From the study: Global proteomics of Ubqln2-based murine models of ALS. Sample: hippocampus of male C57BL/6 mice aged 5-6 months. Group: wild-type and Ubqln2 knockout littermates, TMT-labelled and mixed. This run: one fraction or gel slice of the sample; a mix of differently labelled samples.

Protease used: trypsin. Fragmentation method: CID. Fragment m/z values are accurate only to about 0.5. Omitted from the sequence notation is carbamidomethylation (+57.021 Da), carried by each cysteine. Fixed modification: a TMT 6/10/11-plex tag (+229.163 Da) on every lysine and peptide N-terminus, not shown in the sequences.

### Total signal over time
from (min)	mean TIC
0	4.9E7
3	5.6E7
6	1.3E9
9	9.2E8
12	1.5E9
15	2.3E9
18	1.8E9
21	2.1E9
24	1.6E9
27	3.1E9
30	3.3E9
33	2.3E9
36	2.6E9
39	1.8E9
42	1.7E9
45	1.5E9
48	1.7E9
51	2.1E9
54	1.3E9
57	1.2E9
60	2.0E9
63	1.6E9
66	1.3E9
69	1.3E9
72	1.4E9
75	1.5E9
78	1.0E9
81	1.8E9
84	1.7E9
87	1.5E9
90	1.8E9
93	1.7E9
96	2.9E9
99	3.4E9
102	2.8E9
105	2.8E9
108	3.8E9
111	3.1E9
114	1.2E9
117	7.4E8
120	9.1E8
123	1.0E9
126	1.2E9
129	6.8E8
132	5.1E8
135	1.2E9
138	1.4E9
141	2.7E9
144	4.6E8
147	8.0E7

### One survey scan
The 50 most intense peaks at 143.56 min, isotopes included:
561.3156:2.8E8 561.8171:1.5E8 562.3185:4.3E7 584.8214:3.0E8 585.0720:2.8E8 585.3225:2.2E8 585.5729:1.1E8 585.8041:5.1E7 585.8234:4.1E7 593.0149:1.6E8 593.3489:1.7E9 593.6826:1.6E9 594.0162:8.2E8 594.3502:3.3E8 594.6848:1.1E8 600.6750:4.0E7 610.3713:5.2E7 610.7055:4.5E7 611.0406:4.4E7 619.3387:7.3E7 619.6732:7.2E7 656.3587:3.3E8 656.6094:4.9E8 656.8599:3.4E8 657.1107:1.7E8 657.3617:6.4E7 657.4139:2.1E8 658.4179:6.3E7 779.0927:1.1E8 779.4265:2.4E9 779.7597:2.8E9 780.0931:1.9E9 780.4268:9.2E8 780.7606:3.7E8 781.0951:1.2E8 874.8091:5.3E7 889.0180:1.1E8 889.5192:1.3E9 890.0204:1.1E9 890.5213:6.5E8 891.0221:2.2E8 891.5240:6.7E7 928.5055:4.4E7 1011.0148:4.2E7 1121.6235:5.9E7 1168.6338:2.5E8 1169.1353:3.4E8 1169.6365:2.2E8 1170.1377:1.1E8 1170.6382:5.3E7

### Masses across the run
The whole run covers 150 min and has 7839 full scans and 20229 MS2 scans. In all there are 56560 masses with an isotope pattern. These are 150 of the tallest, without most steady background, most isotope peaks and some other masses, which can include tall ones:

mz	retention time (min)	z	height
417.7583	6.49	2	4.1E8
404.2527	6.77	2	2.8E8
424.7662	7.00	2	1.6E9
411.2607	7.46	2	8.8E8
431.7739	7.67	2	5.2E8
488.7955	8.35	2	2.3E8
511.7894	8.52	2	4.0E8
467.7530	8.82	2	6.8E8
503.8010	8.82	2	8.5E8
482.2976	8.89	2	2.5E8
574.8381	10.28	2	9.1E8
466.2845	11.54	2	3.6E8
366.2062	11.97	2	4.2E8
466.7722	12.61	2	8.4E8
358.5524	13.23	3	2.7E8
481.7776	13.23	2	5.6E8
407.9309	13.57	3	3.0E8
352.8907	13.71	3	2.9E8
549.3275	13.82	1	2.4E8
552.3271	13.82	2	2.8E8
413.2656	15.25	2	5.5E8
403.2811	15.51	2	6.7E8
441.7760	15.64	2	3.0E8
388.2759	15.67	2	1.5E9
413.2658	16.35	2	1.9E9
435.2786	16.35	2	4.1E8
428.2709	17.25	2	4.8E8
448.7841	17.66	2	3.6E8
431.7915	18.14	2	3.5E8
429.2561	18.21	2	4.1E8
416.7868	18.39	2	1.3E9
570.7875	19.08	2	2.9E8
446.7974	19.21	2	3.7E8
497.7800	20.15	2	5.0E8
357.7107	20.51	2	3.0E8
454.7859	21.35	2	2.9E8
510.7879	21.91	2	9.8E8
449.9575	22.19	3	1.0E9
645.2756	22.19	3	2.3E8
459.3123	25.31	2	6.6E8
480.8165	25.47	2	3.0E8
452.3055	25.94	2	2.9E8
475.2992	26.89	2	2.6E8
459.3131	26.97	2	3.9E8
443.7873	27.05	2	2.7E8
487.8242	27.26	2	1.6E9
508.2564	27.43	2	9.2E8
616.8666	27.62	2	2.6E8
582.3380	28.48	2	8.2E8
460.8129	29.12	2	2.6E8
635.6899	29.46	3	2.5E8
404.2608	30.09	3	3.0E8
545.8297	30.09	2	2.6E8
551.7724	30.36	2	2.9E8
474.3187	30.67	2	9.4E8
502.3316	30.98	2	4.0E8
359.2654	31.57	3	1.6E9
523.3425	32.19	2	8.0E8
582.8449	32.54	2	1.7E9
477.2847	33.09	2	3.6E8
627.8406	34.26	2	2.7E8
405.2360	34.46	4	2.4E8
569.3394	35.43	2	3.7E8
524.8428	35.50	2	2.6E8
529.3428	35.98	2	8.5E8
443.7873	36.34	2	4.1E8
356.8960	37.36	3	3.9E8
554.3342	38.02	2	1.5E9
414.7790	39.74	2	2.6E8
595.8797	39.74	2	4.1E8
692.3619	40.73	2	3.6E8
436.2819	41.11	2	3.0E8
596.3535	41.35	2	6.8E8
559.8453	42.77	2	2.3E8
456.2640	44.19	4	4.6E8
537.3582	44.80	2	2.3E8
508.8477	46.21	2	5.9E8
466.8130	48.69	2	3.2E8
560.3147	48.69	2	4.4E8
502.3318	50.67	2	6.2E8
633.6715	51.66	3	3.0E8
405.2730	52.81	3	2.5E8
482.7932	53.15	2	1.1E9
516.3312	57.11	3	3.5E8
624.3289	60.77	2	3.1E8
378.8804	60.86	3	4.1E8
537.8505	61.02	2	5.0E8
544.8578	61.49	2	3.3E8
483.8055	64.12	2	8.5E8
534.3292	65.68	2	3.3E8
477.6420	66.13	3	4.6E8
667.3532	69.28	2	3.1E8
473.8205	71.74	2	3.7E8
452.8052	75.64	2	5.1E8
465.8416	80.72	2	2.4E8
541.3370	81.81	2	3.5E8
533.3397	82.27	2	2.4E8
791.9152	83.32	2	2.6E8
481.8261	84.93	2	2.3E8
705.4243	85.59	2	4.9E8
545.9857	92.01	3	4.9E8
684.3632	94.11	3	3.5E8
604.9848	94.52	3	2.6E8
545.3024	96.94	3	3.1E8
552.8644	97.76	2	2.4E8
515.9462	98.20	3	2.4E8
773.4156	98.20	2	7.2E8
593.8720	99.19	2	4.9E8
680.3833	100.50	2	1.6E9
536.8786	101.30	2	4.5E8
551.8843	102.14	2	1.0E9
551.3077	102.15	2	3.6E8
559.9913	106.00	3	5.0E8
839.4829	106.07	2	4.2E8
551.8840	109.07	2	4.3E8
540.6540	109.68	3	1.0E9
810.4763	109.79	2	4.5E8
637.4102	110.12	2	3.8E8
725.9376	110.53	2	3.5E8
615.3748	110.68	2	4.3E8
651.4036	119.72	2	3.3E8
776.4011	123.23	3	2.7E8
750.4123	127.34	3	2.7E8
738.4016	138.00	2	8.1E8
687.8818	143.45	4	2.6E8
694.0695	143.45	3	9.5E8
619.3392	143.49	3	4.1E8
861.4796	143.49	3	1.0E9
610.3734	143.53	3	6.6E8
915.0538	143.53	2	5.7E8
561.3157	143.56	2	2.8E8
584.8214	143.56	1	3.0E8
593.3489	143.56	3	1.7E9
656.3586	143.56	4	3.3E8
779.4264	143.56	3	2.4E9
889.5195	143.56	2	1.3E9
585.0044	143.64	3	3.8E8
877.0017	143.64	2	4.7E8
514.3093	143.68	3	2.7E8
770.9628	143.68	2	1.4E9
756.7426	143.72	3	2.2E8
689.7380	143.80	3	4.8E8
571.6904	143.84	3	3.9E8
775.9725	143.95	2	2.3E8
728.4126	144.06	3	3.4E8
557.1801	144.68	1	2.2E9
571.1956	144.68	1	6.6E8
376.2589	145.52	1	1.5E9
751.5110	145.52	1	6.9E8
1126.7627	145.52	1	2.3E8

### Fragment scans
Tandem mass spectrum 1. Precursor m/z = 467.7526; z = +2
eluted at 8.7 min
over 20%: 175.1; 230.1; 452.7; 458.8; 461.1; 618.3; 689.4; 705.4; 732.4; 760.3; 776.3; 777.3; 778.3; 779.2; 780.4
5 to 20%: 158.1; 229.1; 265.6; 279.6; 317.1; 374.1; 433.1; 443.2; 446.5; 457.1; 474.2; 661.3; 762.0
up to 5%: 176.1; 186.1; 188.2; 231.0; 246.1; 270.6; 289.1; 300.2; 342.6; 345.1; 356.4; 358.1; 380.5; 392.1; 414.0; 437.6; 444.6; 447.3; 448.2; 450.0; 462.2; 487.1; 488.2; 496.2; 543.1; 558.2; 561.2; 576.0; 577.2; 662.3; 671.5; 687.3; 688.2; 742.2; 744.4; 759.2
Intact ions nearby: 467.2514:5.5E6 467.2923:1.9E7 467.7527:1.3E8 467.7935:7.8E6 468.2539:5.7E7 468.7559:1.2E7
Putative IDs:
1. SGSPMAR [99%]
Source protein: Myelin basic protein (Mbp, P04370)
What each peak is: [(175.1, "y(1)"), (246.1, "y(2)"), (474.2, "y(4)"), (561.2, "y(5)"), (618.3, "y(6)"), (317.1, "b(1)"), (374.1, "b(2)"), (461.1, "b(3)"), (558.2, "b(4)"), (689.4, "b(5)"), (760.3, "b(6)"), (158.1, "y(1)-NH3"), (229.1, "y(2)-NH3"), (443.2, "b(3)-H2O"), (742.2, "b(6)-H2O"), (289.1, "a(1)"), (433.1, "a(3)"), (661.3, "a(5)"), (732.4, "a(6)"), (458.8, "precursor-H2O++"), (462.2, "b(3) M+1")]

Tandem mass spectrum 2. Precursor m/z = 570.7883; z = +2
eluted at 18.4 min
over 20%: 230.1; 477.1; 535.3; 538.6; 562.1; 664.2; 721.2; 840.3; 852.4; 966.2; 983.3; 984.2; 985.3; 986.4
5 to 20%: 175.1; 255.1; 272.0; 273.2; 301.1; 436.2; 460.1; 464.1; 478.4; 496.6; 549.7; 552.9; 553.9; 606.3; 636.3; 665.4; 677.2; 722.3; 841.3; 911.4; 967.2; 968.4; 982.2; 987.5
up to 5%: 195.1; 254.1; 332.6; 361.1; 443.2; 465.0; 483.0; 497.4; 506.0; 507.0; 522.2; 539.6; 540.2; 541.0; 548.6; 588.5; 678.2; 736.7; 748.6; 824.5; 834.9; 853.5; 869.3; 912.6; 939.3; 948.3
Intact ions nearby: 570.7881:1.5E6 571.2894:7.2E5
Putative IDs:
1. AYAEGMNR [99%]
Source protein: Citrate synthase, mitochondrial (Cs, Q9CZU6)
What each peak is: [(175.1, "y(1)"), (477.1, "y(4)"), (606.3, "y(5)"), (677.2, "y(6)"), (840.3, "y(7)"), (301.1, "b(1)"), (464.1, "b(2)"), (535.3, "b(3)"), (664.2, "b(4)"), (721.2, "b(5)"), (852.4, "b(6)"), (966.2, "b(7)"), (272.0, "y(2)-NH3"), (460.1, "y(4)-NH3"), (948.3, "b(7)-H2O"), (436.2, "a(2)"), (636.3, "a(4)"), (562.1, "precursor-H2O++"), (465.0, "b(2) M+1"), (678.2, "y(6) M+1"), (722.3, "b(5) M+1"), (841.3, "y(7) M+1"), (853.5, "b(6) M+1"), (967.2, "b(7) M+1")]

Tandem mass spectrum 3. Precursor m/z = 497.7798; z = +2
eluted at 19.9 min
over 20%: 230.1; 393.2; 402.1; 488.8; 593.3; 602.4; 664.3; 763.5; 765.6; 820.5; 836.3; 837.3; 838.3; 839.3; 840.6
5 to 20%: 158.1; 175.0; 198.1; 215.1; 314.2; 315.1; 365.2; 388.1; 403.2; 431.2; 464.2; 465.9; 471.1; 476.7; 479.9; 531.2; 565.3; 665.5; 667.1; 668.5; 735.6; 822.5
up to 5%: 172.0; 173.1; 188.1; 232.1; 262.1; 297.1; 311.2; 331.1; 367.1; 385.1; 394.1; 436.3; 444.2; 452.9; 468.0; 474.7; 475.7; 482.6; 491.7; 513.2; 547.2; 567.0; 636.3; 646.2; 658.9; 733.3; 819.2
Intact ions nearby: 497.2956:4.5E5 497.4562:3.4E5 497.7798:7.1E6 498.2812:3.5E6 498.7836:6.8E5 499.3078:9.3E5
Putative IDs:
1. YAEAVGR [99%]
Source protein: Phosphoglycerate kinase 1 (Pgk1, P09411)
What each peak is: [(175.0, "y(1)"), (232.1, "y(2)"), (331.1, "y(3)"), (402.1, "y(4)"), (531.2, "y(5)"), (602.4, "y(6)"), (393.2, "b(1)"), (464.2, "b(2)"), (593.3, "b(3)"), (664.3, "b(4)"), (763.5, "b(5)"), (820.5, "b(6)"), (158.1, "y(1)-NH3"), (215.1, "y(2)-NH3"), (314.2, "y(3)-NH3"), (513.2, "y(5)-H2O"), (365.2, "a(1)"), (436.3, "a(2)"), (565.3, "a(3)"), (488.8, "precursor-H2O++"), (394.1, "b(1) M+1"), (403.2, "y(4) M+1"), (665.5, "b(4) M+1")]

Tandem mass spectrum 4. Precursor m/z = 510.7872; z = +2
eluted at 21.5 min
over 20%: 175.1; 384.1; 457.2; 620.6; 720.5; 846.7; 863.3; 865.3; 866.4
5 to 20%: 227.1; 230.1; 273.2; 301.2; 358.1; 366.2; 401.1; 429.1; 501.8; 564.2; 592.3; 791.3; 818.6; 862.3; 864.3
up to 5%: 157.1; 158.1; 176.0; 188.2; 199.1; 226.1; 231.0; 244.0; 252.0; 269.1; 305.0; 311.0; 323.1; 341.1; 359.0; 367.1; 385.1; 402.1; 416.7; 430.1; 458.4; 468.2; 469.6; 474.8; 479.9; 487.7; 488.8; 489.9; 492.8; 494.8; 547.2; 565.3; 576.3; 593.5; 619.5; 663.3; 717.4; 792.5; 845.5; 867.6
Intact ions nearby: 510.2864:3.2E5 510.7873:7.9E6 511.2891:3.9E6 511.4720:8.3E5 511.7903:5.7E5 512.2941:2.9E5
Putative IDs:
1. AGVYPER [99%]
Source protein: Dynamin-1 (Dnm1, P39053)
What each peak is: [(175.1, "y(1)"), (401.1, "y(3)"), (564.2, "y(4)"), (663.3, "y(5)"), (720.5, "y(6)"), (301.2, "b(1)"), (358.1, "b(2)"), (457.2, "b(3)"), (620.6, "b(4)"), (158.1, "y(1)-NH3"), (384.1, "y(3)-NH3"), (547.2, "y(4)-NH3"), (273.2, "a(1)"), (429.1, "a(3)"), (592.3, "a(4)"), (501.8, "precursor-H2O++"), (359.0, "b(2) M+1"), (385.1, "y(3)-NH3 M+1"), (402.1, "y(3) M+1"), (458.4, "b(3) M+1"), (565.3, "y(4) M+1")]

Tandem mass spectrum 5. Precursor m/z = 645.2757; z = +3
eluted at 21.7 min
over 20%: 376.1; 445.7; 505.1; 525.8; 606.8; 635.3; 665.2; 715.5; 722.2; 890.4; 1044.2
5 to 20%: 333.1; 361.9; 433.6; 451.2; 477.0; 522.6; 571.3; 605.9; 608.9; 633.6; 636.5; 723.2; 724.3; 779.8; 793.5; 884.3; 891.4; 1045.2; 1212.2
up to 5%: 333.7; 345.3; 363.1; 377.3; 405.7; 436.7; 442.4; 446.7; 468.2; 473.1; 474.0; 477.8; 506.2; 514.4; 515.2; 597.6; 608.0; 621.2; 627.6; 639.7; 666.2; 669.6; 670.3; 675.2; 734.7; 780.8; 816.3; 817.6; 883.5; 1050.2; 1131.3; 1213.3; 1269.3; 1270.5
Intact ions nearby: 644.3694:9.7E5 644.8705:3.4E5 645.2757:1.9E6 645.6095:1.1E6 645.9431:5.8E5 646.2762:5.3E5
Putative IDs:
1. SCCSCCPAGCEK [99%]
Source protein: Metallothionein-3 (Mt3, P28184)
What each peak is: [(376.1, "y(1)"), (505.1, "y(2)"), (665.2, "y(3)"), (333.1, "y(3)++"), (722.2, "y(4)"), (890.4, "y(6)"), (445.7, "y(6)++"), (525.8, "y(7)++"), (605.9, "y(8)++"), (477.0, "b(2)"), (884.3, "b(5)"), (1044.2, "b(6)"), (522.6, "b(6)++"), (571.3, "b(7)++"), (1212.2, "b(8)"), (606.8, "b(8)++"), (1269.3, "b(9)"), (635.3, "b(9)++"), (715.5, "b(10)++"), (779.8, "b(11)++"), (377.3, "y(1) M+1"), (506.2, "y(2) M+1"), (666.2, "y(3) M+1"), (723.2, "y(4) M+1"), (891.4, "y(6) M+1"), (1045.2, "b(6) M+1"), (1213.3, "b(8) M+1")]

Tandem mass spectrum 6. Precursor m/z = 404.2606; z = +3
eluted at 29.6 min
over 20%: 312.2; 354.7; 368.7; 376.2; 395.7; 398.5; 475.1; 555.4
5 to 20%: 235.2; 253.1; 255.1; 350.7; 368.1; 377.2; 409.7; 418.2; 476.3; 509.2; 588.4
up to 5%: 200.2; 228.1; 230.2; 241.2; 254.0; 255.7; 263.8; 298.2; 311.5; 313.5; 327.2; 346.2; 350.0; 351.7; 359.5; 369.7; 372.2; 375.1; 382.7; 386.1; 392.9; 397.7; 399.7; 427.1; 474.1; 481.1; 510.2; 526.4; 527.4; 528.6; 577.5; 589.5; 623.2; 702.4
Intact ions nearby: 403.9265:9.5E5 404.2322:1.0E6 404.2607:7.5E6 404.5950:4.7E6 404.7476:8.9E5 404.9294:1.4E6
Putative IDs:
1. AAHNLVK [98%]
Source protein: ATP-dependent 6-phosphofructokinase, muscle type (Pfkm, P47857)
What each peak is: [(376.2, "y(1)"), (475.1, "y(2)"), (588.4, "y(3)"), (702.4, "y(4)"), (372.2, "b(2)"), (509.2, "b(3)"), (255.1, "b(3)++"), (312.2, "b(4)++"), (368.7, "b(5)++"), (418.2, "b(6)++"), (398.5, "precursor-H2O+++"), (377.2, "y(1) M+1"), (476.3, "y(2) M+1"), (510.2, "b(3) M+1"), (589.5, "y(3) M+1")]

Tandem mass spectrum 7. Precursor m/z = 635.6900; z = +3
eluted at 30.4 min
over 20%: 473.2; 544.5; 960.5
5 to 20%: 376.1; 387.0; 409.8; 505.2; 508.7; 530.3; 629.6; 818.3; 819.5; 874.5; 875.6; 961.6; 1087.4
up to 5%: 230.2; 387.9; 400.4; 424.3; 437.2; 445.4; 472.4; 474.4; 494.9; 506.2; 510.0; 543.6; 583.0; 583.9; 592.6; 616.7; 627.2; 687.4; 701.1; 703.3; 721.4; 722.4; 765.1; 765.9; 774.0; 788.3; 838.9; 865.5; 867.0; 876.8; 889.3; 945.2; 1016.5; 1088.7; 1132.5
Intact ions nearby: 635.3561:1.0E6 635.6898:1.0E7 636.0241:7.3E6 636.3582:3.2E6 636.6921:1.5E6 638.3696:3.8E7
Putative IDs:
1. KGEGDAAPSEEK [99%]
Source protein: Neuromodulin (Gap43, P06837)
What each peak is: [(376.1, "y(1)"), (505.2, "y(2)"), (721.4, "y(4)"), (818.3, "y(5)"), (409.8, "y(5)++"), (889.3, "y(6)"), (960.5, "y(7)"), (473.2, "b(5)++"), (1016.5, "b(6)"), (508.7, "b(6)++"), (1087.4, "b(7)"), (544.5, "b(7)++"), (629.6, "precursor-H2O+++"), (722.4, "y(4) M+1"), (819.5, "y(5) M+1"), (961.6, "y(7) M+1")]

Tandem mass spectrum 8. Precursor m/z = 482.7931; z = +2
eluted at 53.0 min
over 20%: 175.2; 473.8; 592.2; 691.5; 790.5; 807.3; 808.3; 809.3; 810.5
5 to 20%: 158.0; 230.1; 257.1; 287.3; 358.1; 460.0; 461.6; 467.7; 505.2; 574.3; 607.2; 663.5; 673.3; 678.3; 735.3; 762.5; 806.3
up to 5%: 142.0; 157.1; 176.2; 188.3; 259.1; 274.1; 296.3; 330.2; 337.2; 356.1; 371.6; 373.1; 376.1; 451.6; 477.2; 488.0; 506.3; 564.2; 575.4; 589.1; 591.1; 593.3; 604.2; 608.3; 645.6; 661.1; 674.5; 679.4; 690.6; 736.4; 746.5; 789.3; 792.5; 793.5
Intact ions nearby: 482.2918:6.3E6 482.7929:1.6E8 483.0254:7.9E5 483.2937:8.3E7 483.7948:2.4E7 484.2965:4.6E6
Putative IDs:
1. GAFSVVR [99%]
Source protein: Calcium/calmodulin-dependent protein kinase type II subunit beta (Camk2b, P28652) (or a close relative)
What each peak is: [(175.2, "y(1)"), (274.1, "y(2)"), (460.0, "y(4)"), (607.2, "y(5)"), (678.3, "y(6)"), (287.3, "b(1)"), (358.1, "b(2)"), (505.2, "b(3)"), (592.2, "b(4)"), (691.5, "b(5)"), (790.5, "b(6)"), (158.0, "y(1)-NH3"), (257.1, "y(2)-NH3"), (589.1, "y(5)-H2O"), (574.3, "b(4)-H2O"), (673.3, "b(5)-H2O"), (330.2, "a(2)"), (473.8, "precursor-H2O++"), (506.3, "b(3) M+1"), (575.4, "b(4)-H2O M+1"), (593.3, "b(4) M+1"), (608.3, "y(5) M+1"), (674.5, "b(5)-H2O M+1"), (679.4, "y(6) M+1")]

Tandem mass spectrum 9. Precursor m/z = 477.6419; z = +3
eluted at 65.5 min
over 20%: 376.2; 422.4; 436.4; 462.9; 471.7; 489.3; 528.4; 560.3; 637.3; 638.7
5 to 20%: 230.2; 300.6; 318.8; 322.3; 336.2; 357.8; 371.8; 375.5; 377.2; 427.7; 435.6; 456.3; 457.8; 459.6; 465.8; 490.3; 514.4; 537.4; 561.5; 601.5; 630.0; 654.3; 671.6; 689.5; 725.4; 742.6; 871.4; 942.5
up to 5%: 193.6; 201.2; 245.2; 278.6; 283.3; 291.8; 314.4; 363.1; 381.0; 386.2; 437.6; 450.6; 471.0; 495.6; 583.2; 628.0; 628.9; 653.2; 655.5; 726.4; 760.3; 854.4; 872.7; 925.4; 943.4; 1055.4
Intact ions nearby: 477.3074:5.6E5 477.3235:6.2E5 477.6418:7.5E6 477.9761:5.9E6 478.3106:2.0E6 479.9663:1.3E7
Putative IDs:
1. RITAAEALK [99%]
Source protein: Calcium/calmodulin-dependent protein kinase type II subunit alpha (Camk2a, P11798)
What each peak is: [(376.2, "y(1)"), (489.3, "y(2)"), (245.2, "y(2)++"), (560.3, "y(3)"), (689.5, "y(4)"), (760.3, "y(5)"), (386.2, "b(1)"), (193.6, "b(1)++"), (671.6, "b(4)"), (871.4, "b(6)"), (436.4, "b(6)++"), (942.5, "b(7)"), (1055.4, "b(8)"), (528.4, "b(8)++"), (457.8, "y(7)-H2O++"), (725.4, "b(5)-NH3"), (462.9, "b(7)-H2O++"), (336.2, "b(4)++ or y(4)-H2O++"), (371.8, "b(5)++ or y(5)-H2O++"), (377.2, "y(1) M+1"), (490.3, "y(2) M+1"), (561.5, "y(3) M+1"), (726.4, "b(5)-NH3 M+1"), (943.4, "b(7) M+1")]

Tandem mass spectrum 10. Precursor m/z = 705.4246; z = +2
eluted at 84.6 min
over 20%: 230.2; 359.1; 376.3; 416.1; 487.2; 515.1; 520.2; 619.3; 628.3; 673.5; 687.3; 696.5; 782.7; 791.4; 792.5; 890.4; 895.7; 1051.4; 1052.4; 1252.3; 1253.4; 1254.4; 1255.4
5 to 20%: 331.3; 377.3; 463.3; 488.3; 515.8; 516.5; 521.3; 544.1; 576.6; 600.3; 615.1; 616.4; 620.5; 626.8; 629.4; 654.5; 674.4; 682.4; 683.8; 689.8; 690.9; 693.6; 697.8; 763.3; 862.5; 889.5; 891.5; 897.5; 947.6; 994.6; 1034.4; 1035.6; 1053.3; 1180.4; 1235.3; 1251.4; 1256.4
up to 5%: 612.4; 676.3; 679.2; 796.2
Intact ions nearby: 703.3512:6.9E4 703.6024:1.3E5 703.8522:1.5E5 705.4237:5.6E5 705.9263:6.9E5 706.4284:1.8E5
Putative IDs:
1. EGVLYVGSK [99%]
Source protein: Alpha-synuclein (Snca, O55042) (or a close relative)
What each peak is: [(376.3, "y(1)"), (463.3, "y(2)"), (520.2, "y(3)"), (619.3, "y(4)"), (994.6, "y(7)"), (1051.4, "y(8)"), (359.1, "b(1)"), (416.1, "b(2)"), (515.1, "b(3)"), (628.3, "b(4)"), (791.4, "b(5)"), (890.4, "b(6)"), (947.6, "b(7)"), (1034.4, "b(8)"), (487.2, "a(3)"), (600.3, "a(4)"), (763.3, "a(5)"), (862.5, "a(6)"), (696.5, "precursor-H2O++"), (377.3, "y(1) M+1"), (521.3, "y(3) M+1"), (629.4, "b(4) M+1"), (792.5, "b(5) M+1"), (891.5, "b(6) M+1"), (1035.6, "b(8) M+1"), (1052.4, "y(8) M+1")]

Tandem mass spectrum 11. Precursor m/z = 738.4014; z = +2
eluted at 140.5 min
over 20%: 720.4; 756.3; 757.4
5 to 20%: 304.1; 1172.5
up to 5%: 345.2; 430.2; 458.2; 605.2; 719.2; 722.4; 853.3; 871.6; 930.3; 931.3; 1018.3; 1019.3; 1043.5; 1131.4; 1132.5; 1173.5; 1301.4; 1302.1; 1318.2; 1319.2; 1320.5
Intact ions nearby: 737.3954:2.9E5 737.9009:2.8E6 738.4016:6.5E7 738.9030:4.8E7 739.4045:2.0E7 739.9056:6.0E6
Putative IDs:
1. DLFDPIIEER [99%]
Source protein: Creatine kinase B-type (Ckb, Q04447)
What each peak is: [(304.1, "y(2)"), (756.3, "y(6)"), (1018.3, "y(8)"), (1131.4, "y(9)"), (345.2, "b(1)"), (458.2, "b(2)"), (605.2, "b(3)"), (720.4, "b(4)"), (930.3, "b(6)"), (1043.5, "b(7)"), (1172.5, "b(8)"), (1301.4, "b(9)"), (853.3, "y(7)-H2O"), (430.2, "a(2)"), (757.4, "y(6) M+1"), (931.3, "b(6) M+1"), (1019.3, "y(8) M+1"), (1132.5, "y(9) M+1"), (1173.5, "b(8) M+1")]

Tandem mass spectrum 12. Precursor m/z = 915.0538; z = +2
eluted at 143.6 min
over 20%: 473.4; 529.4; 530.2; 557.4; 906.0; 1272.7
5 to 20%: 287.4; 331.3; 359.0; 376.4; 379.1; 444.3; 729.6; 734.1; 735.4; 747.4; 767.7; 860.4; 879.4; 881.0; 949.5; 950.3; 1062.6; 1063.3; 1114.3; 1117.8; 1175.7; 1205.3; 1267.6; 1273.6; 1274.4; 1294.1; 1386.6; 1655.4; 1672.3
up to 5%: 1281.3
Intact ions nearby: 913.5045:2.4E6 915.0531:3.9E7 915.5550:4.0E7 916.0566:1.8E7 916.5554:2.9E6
Putative IDs:
1. TIIPLISQCTPK [99%]
Source protein: Malate dehydrogenase, mitochondrial (Mdh2, P08249)
What each peak is: [(376.4, "y(1)"), (473.4, "y(2)"), (949.5, "y(6)"), (1062.6, "y(7)"), (1175.7, "y(8)"), (1272.7, "y(9)"), (331.3, "b(1)"), (444.3, "b(2)"), (557.4, "b(3)"), (767.7, "b(5)"), (529.4, "a(3)"), (906.0, "precursor-H2O++"), (1273.6, "y(9) M+1")]

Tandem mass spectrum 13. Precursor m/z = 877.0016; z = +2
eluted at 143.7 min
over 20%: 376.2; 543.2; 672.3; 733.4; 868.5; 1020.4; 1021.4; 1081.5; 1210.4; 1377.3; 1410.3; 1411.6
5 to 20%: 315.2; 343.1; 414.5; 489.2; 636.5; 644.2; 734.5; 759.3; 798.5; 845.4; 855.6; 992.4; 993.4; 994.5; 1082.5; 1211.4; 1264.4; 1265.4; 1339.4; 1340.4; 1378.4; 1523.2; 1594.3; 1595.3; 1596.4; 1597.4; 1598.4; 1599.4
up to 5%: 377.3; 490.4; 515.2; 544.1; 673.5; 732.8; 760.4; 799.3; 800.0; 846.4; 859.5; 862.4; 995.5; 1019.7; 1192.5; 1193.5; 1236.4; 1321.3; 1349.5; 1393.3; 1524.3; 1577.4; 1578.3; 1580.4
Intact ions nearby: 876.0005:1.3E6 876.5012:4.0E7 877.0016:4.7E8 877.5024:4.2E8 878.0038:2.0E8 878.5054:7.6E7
Putative IDs:
1. IAEESNFPFIK [99%]
Source protein: Vesicle-fusing ATPase (Nsf, P46460)
What each peak is: [(376.2, "y(1)"), (489.2, "y(2)"), (636.5, "y(3)"), (733.4, "y(4)"), (994.5, "y(6)"), (1081.5, "y(7)"), (1210.4, "y(8)"), (343.1, "b(1)"), (543.2, "b(3)"), (672.3, "b(4)"), (759.3, "b(5)"), (1020.4, "b(7)"), (862.4, "y(5)-H2O"), (1192.5, "y(8)-H2O"), (315.2, "a(1)"), (515.2, "a(3)"), (644.2, "a(4)"), (992.4, "a(7)"), (377.3, "y(1) M+1"), (490.4, "y(2) M+1"), (544.1, "b(3) M+1"), (673.5, "b(4) M+1"), (734.5, "y(4) M+1"), (760.4, "b(5) M+1"), (995.5, "y(6) M+1"), (1021.4, "b(7) M+1"), (1082.5, "y(7) M+1"), (1211.4, "y(8) M+1")]

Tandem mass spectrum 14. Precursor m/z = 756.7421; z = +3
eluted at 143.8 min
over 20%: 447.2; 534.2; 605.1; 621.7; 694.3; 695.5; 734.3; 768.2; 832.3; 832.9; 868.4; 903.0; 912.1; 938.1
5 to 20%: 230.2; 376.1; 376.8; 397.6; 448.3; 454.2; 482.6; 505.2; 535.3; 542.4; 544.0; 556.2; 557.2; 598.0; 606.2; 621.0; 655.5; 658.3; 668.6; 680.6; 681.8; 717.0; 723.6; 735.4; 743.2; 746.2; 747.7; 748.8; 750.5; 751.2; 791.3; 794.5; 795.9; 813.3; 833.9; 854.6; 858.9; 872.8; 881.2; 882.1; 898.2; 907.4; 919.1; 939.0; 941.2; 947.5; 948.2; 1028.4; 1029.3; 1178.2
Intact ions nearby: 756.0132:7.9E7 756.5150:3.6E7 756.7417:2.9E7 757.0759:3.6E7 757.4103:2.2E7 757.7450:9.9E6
Putative IDs:
1. QLADHLGFEFFEASAK [99%]
Source protein: Ras-related protein Rab-3A (Rab3a, P63011)
What each peak is: [(376.1, "y(1)"), (447.2, "y(2)"), (534.2, "y(3)"), (605.1, "y(4)"), (734.3, "y(5)"), (881.2, "y(6)"), (1028.4, "y(7)"), (542.4, "b(3)"), (794.5, "b(5)"), (397.6, "b(5)++"), (907.4, "b(6)"), (482.6, "b(7)++"), (556.2, "b(8)++"), (621.0, "b(9)++"), (694.3, "b(10)++"), (768.2, "b(11)++"), (832.9, "b(12)++"), (868.4, "b(13)++"), (858.9, "b(13)-H2O++"), (454.2, "b(2)-NH3 or b(6)++"), (448.3, "y(2) M+1"), (535.3, "y(3) M+1"), (606.2, "y(4) M+1"), (735.4, "y(5) M+1"), (882.1, "y(6) M+1")]

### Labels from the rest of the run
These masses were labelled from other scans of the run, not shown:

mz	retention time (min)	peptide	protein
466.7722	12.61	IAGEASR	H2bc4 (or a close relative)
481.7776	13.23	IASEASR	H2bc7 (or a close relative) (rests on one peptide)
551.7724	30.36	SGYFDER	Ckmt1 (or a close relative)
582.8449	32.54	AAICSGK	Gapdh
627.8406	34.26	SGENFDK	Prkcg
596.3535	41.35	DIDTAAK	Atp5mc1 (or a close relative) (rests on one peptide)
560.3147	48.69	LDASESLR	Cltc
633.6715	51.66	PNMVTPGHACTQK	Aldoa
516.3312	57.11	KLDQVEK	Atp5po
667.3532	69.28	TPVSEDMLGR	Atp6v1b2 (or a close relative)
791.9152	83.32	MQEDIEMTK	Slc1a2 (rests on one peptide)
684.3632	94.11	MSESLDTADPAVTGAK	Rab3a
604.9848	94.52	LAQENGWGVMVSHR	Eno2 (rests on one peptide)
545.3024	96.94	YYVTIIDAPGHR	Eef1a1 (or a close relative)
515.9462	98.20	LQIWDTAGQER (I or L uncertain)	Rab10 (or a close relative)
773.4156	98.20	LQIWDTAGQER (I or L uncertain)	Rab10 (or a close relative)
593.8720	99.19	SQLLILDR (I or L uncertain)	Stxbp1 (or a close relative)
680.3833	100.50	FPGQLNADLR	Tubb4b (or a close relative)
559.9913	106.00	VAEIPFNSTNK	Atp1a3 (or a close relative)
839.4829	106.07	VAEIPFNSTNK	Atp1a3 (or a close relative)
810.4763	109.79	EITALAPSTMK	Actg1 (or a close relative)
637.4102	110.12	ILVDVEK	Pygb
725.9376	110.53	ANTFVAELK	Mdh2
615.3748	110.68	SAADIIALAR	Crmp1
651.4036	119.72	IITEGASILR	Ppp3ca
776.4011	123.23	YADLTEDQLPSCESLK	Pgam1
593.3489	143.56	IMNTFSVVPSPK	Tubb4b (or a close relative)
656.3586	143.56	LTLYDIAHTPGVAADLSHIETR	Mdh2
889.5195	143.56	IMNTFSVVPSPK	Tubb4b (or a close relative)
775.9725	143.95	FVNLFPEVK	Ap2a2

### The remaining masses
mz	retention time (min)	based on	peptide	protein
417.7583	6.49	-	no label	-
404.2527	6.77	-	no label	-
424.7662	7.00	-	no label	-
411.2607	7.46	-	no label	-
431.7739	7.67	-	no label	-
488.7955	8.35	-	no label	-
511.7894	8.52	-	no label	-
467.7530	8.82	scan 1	SGSPMAR	Mbp
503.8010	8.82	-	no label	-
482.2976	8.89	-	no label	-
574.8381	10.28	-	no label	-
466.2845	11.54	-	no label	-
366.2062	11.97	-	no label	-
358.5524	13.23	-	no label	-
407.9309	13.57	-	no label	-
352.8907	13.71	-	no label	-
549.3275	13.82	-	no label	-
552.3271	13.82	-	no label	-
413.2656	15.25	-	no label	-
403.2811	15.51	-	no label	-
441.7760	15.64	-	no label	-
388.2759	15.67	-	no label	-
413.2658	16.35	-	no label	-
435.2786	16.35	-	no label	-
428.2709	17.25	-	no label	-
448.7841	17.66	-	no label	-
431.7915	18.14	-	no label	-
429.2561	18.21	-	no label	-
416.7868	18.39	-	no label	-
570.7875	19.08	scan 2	AYAEGMNR	Cs
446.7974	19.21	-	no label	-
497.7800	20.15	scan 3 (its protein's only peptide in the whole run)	YAEAVGR	Pgk1 (rests on one peptide)
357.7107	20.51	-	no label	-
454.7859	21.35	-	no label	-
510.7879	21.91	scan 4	AGVYPER	Dnm1
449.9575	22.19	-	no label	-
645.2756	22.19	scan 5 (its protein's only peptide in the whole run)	SCCSCCPAGCEK	Mt3 (rests on one peptide)
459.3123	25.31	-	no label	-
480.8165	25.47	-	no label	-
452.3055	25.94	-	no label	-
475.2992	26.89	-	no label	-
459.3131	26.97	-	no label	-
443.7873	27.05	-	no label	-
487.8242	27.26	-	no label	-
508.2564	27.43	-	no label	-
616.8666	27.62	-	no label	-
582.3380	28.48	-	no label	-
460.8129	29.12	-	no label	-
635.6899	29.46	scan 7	KGEGDAAPSEEK	Gap43
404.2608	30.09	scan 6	AAHNLVK	Pfkm
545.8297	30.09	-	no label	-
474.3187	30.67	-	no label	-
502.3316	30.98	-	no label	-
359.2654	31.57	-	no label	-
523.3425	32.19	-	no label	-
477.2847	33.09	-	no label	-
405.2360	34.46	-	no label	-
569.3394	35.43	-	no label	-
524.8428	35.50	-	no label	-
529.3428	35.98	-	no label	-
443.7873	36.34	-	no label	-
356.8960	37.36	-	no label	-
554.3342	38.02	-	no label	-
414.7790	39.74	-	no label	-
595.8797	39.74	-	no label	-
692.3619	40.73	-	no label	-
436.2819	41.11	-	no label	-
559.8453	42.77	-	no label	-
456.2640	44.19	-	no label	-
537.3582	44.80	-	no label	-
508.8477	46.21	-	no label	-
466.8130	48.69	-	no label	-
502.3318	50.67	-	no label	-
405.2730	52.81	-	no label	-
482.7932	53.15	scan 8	GAFSVVR	Camk2b (or a close relative)
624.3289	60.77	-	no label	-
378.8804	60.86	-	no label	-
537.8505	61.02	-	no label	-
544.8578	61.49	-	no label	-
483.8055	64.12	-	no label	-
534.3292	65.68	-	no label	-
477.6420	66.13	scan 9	RITAAEALK	Camk2a
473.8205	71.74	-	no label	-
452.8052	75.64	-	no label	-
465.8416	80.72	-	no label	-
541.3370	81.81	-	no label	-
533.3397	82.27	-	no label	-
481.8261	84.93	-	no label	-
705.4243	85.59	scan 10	EGVLYVGSK	Snca (or a close relative)
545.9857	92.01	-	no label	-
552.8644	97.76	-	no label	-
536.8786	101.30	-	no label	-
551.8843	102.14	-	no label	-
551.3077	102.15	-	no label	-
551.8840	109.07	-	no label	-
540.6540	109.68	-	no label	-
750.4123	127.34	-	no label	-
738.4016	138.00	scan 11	DLFDPIIEER	Ckb
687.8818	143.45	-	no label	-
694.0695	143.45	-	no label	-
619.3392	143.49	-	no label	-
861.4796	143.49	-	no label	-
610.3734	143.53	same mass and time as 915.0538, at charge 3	TIIPLISQCTPK	Mdh2
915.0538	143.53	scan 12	TIIPLISQCTPK	Mdh2
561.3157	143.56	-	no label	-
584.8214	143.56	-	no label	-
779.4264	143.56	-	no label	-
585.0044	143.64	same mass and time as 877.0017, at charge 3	IAEESNFPFIK	Nsf
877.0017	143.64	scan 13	IAEESNFPFIK	Nsf
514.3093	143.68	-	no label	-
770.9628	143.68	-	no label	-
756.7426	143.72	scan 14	QLADHLGFEFFEASAK	Rab3a
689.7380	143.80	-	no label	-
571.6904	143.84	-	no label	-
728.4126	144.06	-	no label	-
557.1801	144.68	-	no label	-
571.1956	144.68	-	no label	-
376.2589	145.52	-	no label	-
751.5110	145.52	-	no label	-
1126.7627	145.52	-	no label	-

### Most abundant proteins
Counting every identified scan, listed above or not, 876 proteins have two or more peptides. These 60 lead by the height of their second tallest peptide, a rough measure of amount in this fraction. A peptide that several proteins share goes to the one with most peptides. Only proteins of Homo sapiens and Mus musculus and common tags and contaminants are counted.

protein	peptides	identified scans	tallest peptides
Tubulin beta-4B chain (Tubb4b, P68372)	9	38	1.6E9 1.3E9 1.1E8
Malate dehydrogenase, mitochondrial (Mdh2, P08249)	5	20	5.7E8 3.5E8 3.3E8
Fructose-bisphosphate aldolase A (Aldoa, P05064)	9	24	3.0E8 2.5E8 1.7E8
Ras-related protein Rab-3A (Rab3a, P63011)	2	19	3.5E8 2.2E8
Sodium/potassium-transporting ATPase subunit alpha-3 (Atp1a3, Q6PIC6)	7	24	4.2E8 1.5E8 7.4E7
Clathrin heavy chain 1 (Cltc, Q68FD5)	9	14	4.4E8 1.1E8 7.9E7
Vesicle-fusing ATPase (Nsf, P46460)	5	6	4.7E8 1.1E8 9.9E7
Dynamin-1 (Dnm1, P39053)	9	12	9.8E8 1.0E8 6.8E7
Guanine nucleotide-binding protein G(o) subunit alpha (Gnao1, P18872)	7	14	2.2E8 8.8E7 4.5E6
Mitogen-activated protein kinase 1 (Mapk1, P63085)	4	8	1.4E8 8.8E7 1.1E7
Synapsin-2 (Syn2, Q64332)	4	6	9.6E7 8.8E7 2.1E6
Spectrin alpha chain, non-erythrocytic 1 (Sptan1, P16546)	12	22	1.9E8 8.5E7 8.1E7
Albumin (Alb, P07724)	7	10	8.3E7 7.9E7 3.8E7
Hexokinase-1 (Hk1, P17710)	7	20	1.3E8 7.8E7 1.2E7
V-type proton ATPase catalytic subunit A (Atp6v1a, P50516)	8	11	8.1E7 7.7E7 2.7E7
Dynamin-1-like protein (Dnm1l, Q8K1M6)	5	8	1.9E8 7.4E7 4.9E7
V-type proton ATPase subunit B, brain isoform (Atp6v1b2, P62814)	3	22	3.1E8 6.8E7 1.9E6
Pyruvate kinase PKM (Pkm, P52480)	4	12	4.1E8 6.3E7 6.4E6
Glyceraldehyde-3-phosphate dehydrogenase (Gapdh, P16858)	6	19	1.7E9 6.2E7 8.4E6
Spectrin beta chain (Sptbn2, Q68FG2)	10	24	7.7E7 5.9E7 2.4E7
Heat shock cognate 71 kDa protein (Hspa8, P63017)	7	11	5.4E8 5.3E7 4.9E7
Dihydropyrimidinase-related protein 1 (Crmp1, P97427)	2	9	4.3E8 5.1E7
Transitional endoplasmic reticulum ATPase (Vcp, Q01853)	3	4	6.4E7 5.0E7 3.0E5
AP-2 complex subunit beta (Ap2b1, Q9DBG3)	2	2	1.9E8 4.8E7
AP-2 complex subunit alpha-1 (Ap2a1, P17426)	4	11	1.0E8 4.7E7 2.9E7
Synaptosomal-associated protein 25 (Snap25, P60879)	3	11	6.5E7 4.6E7 3.8E5
AP-2 complex subunit alpha-2 (Ap2a2, P17427)	4	9	2.3E8 4.6E7 1.7E6
Protein kinase C gamma type (Prkcg, P63318)	6	7	2.7E8 4.6E7 4.6E6
Tenascin-R (Tnr, Q8BYI9)	5	5	1.7E8 4.4E7 1.2E7
60 kDa heat shock protein, mitochondrial (Hspd1, P63038)	3	4	1.2E8 4.4E7 7.3E5
Actin, cytoplasmic 2 (Actg1, P63260) (or a close relative)	10	44	4.5E8 4.0E7 2.7E7
Cytochrome b-c1 complex subunit 2, mitochondrial (Uqcrc2, Q9DB77)	4	6	9.8E7 4.0E7 1.8E7
Nuclear ubiquitous casein and cyclin-dependent kinase substrate 1 (Nucks1, Q80XU3)	2	2	1.3E8 4.0E7
Guanine nucleotide-binding protein G(i) subunit alpha-3 (Gnai3, Q9DC51)	4	5	9.4E7 3.8E7 1.0E7
Cytoplasmic dynein 1 heavy chain 1 (Dync1h1, Q9JHU4)	12	15	5.0E7 3.7E7 1.8E7
Protein bassoon (Bsn, O88737)	14	14	4.1E7 3.7E7 3.4E7
Microtubule-associated protein 1B (Map1b, P14873)	10	14	6.9E7 3.7E7 1.7E7
Puromycin-sensitive aminopeptidase (Npepps, Q11011)	3	6	3.9E7 3.7E7 1.4E7
Large ribosomal subunit protein eL21 (Rpl21, O09167)	2	3	6.7E7 3.7E7
Vesicle-associated membrane protein-associated protein A (Vapa, Q9WV55)	2	2	8.1E7 3.6E7
Ras-related protein Rap-2b (Rap2b, P61226)	2	4	5.0E7 3.5E7
Centriole, cilia and spindle-associated protein (Ccsap, Q8QZT2)	3	3	3.5E7 3.4E7 0
Rab GDP dissociation inhibitor alpha (Gdi1, P50396)	5	18	1.3E8 3.3E7 1.9E7
Splicing factor, proline- and glutamine-rich (Sfpq, Q8VIJ6)	3	3	1.3E8 3.3E7 5.4E5
Band 4.1-like protein 3 (Epb41l3, Q9WV92)	4	4	3.9E7 3.2E7 2.5E7
Solute carrier family 12 member 5 (Slc12a5, Q91V14)	2	3	5.4E7 3.2E7
S-adenosylhomocysteine hydrolase-like protein 1 (Ahcyl1, Q80SW1)	3	8	3.7E7 3.1E7 0
Protein disulfide-isomerase A3 (Pdia3, P27773)	2	2	9.6E7 3.0E7
Myosin-10 (Myh10, Q61879)	6	9	4.9E7 2.9E7 1.7E7
DmX-like protein 2 (Dmxl2, Q8BPN8)	6	6	3.5E7 2.9E7 2.4E7
Dynactin subunit 2 (Dctn2, Q99KJ8)	3	5	4.2E7 2.9E7 1.0E6
Ankyrin-2 (Ank2, Q8C8R3)	10	10	5.1E7 2.8E7 1.5E7
Elongation factor 2 (Eef2, P58252)	4	9	8.0E7 2.7E7 1.1E7
Myosin-9 (Myh9, Q8VDD5)	7	8	3.3E7 2.7E7 1.0E7
Platelet-activating factor acetylhydrolase IB subunit beta (Pafah1b1, P63005)	3	4	5.3E7 2.7E7 8.7E5
Neural cell adhesion molecule 1 (Ncam1, P13595)	6	11	1.0E8 2.6E7 5.5E6
Actin-related protein 3 (Actr3, Q99JY9)	5	18	4.2E7 2.5E7 1.8E7
Liprin-alpha-3 (Ppfia3, P60469)	9	10	3.2E7 2.5E7 1.2E7
Ethanolamine-phosphate cytidylyltransferase (Pcyt2, Q922E4)	4	5	5.0E7 2.5E7 1.8E6
Serine/threonine-protein kinase DCLK1 (Dclk1, Q9JLM8)	2	2	3.5E7 2.5E7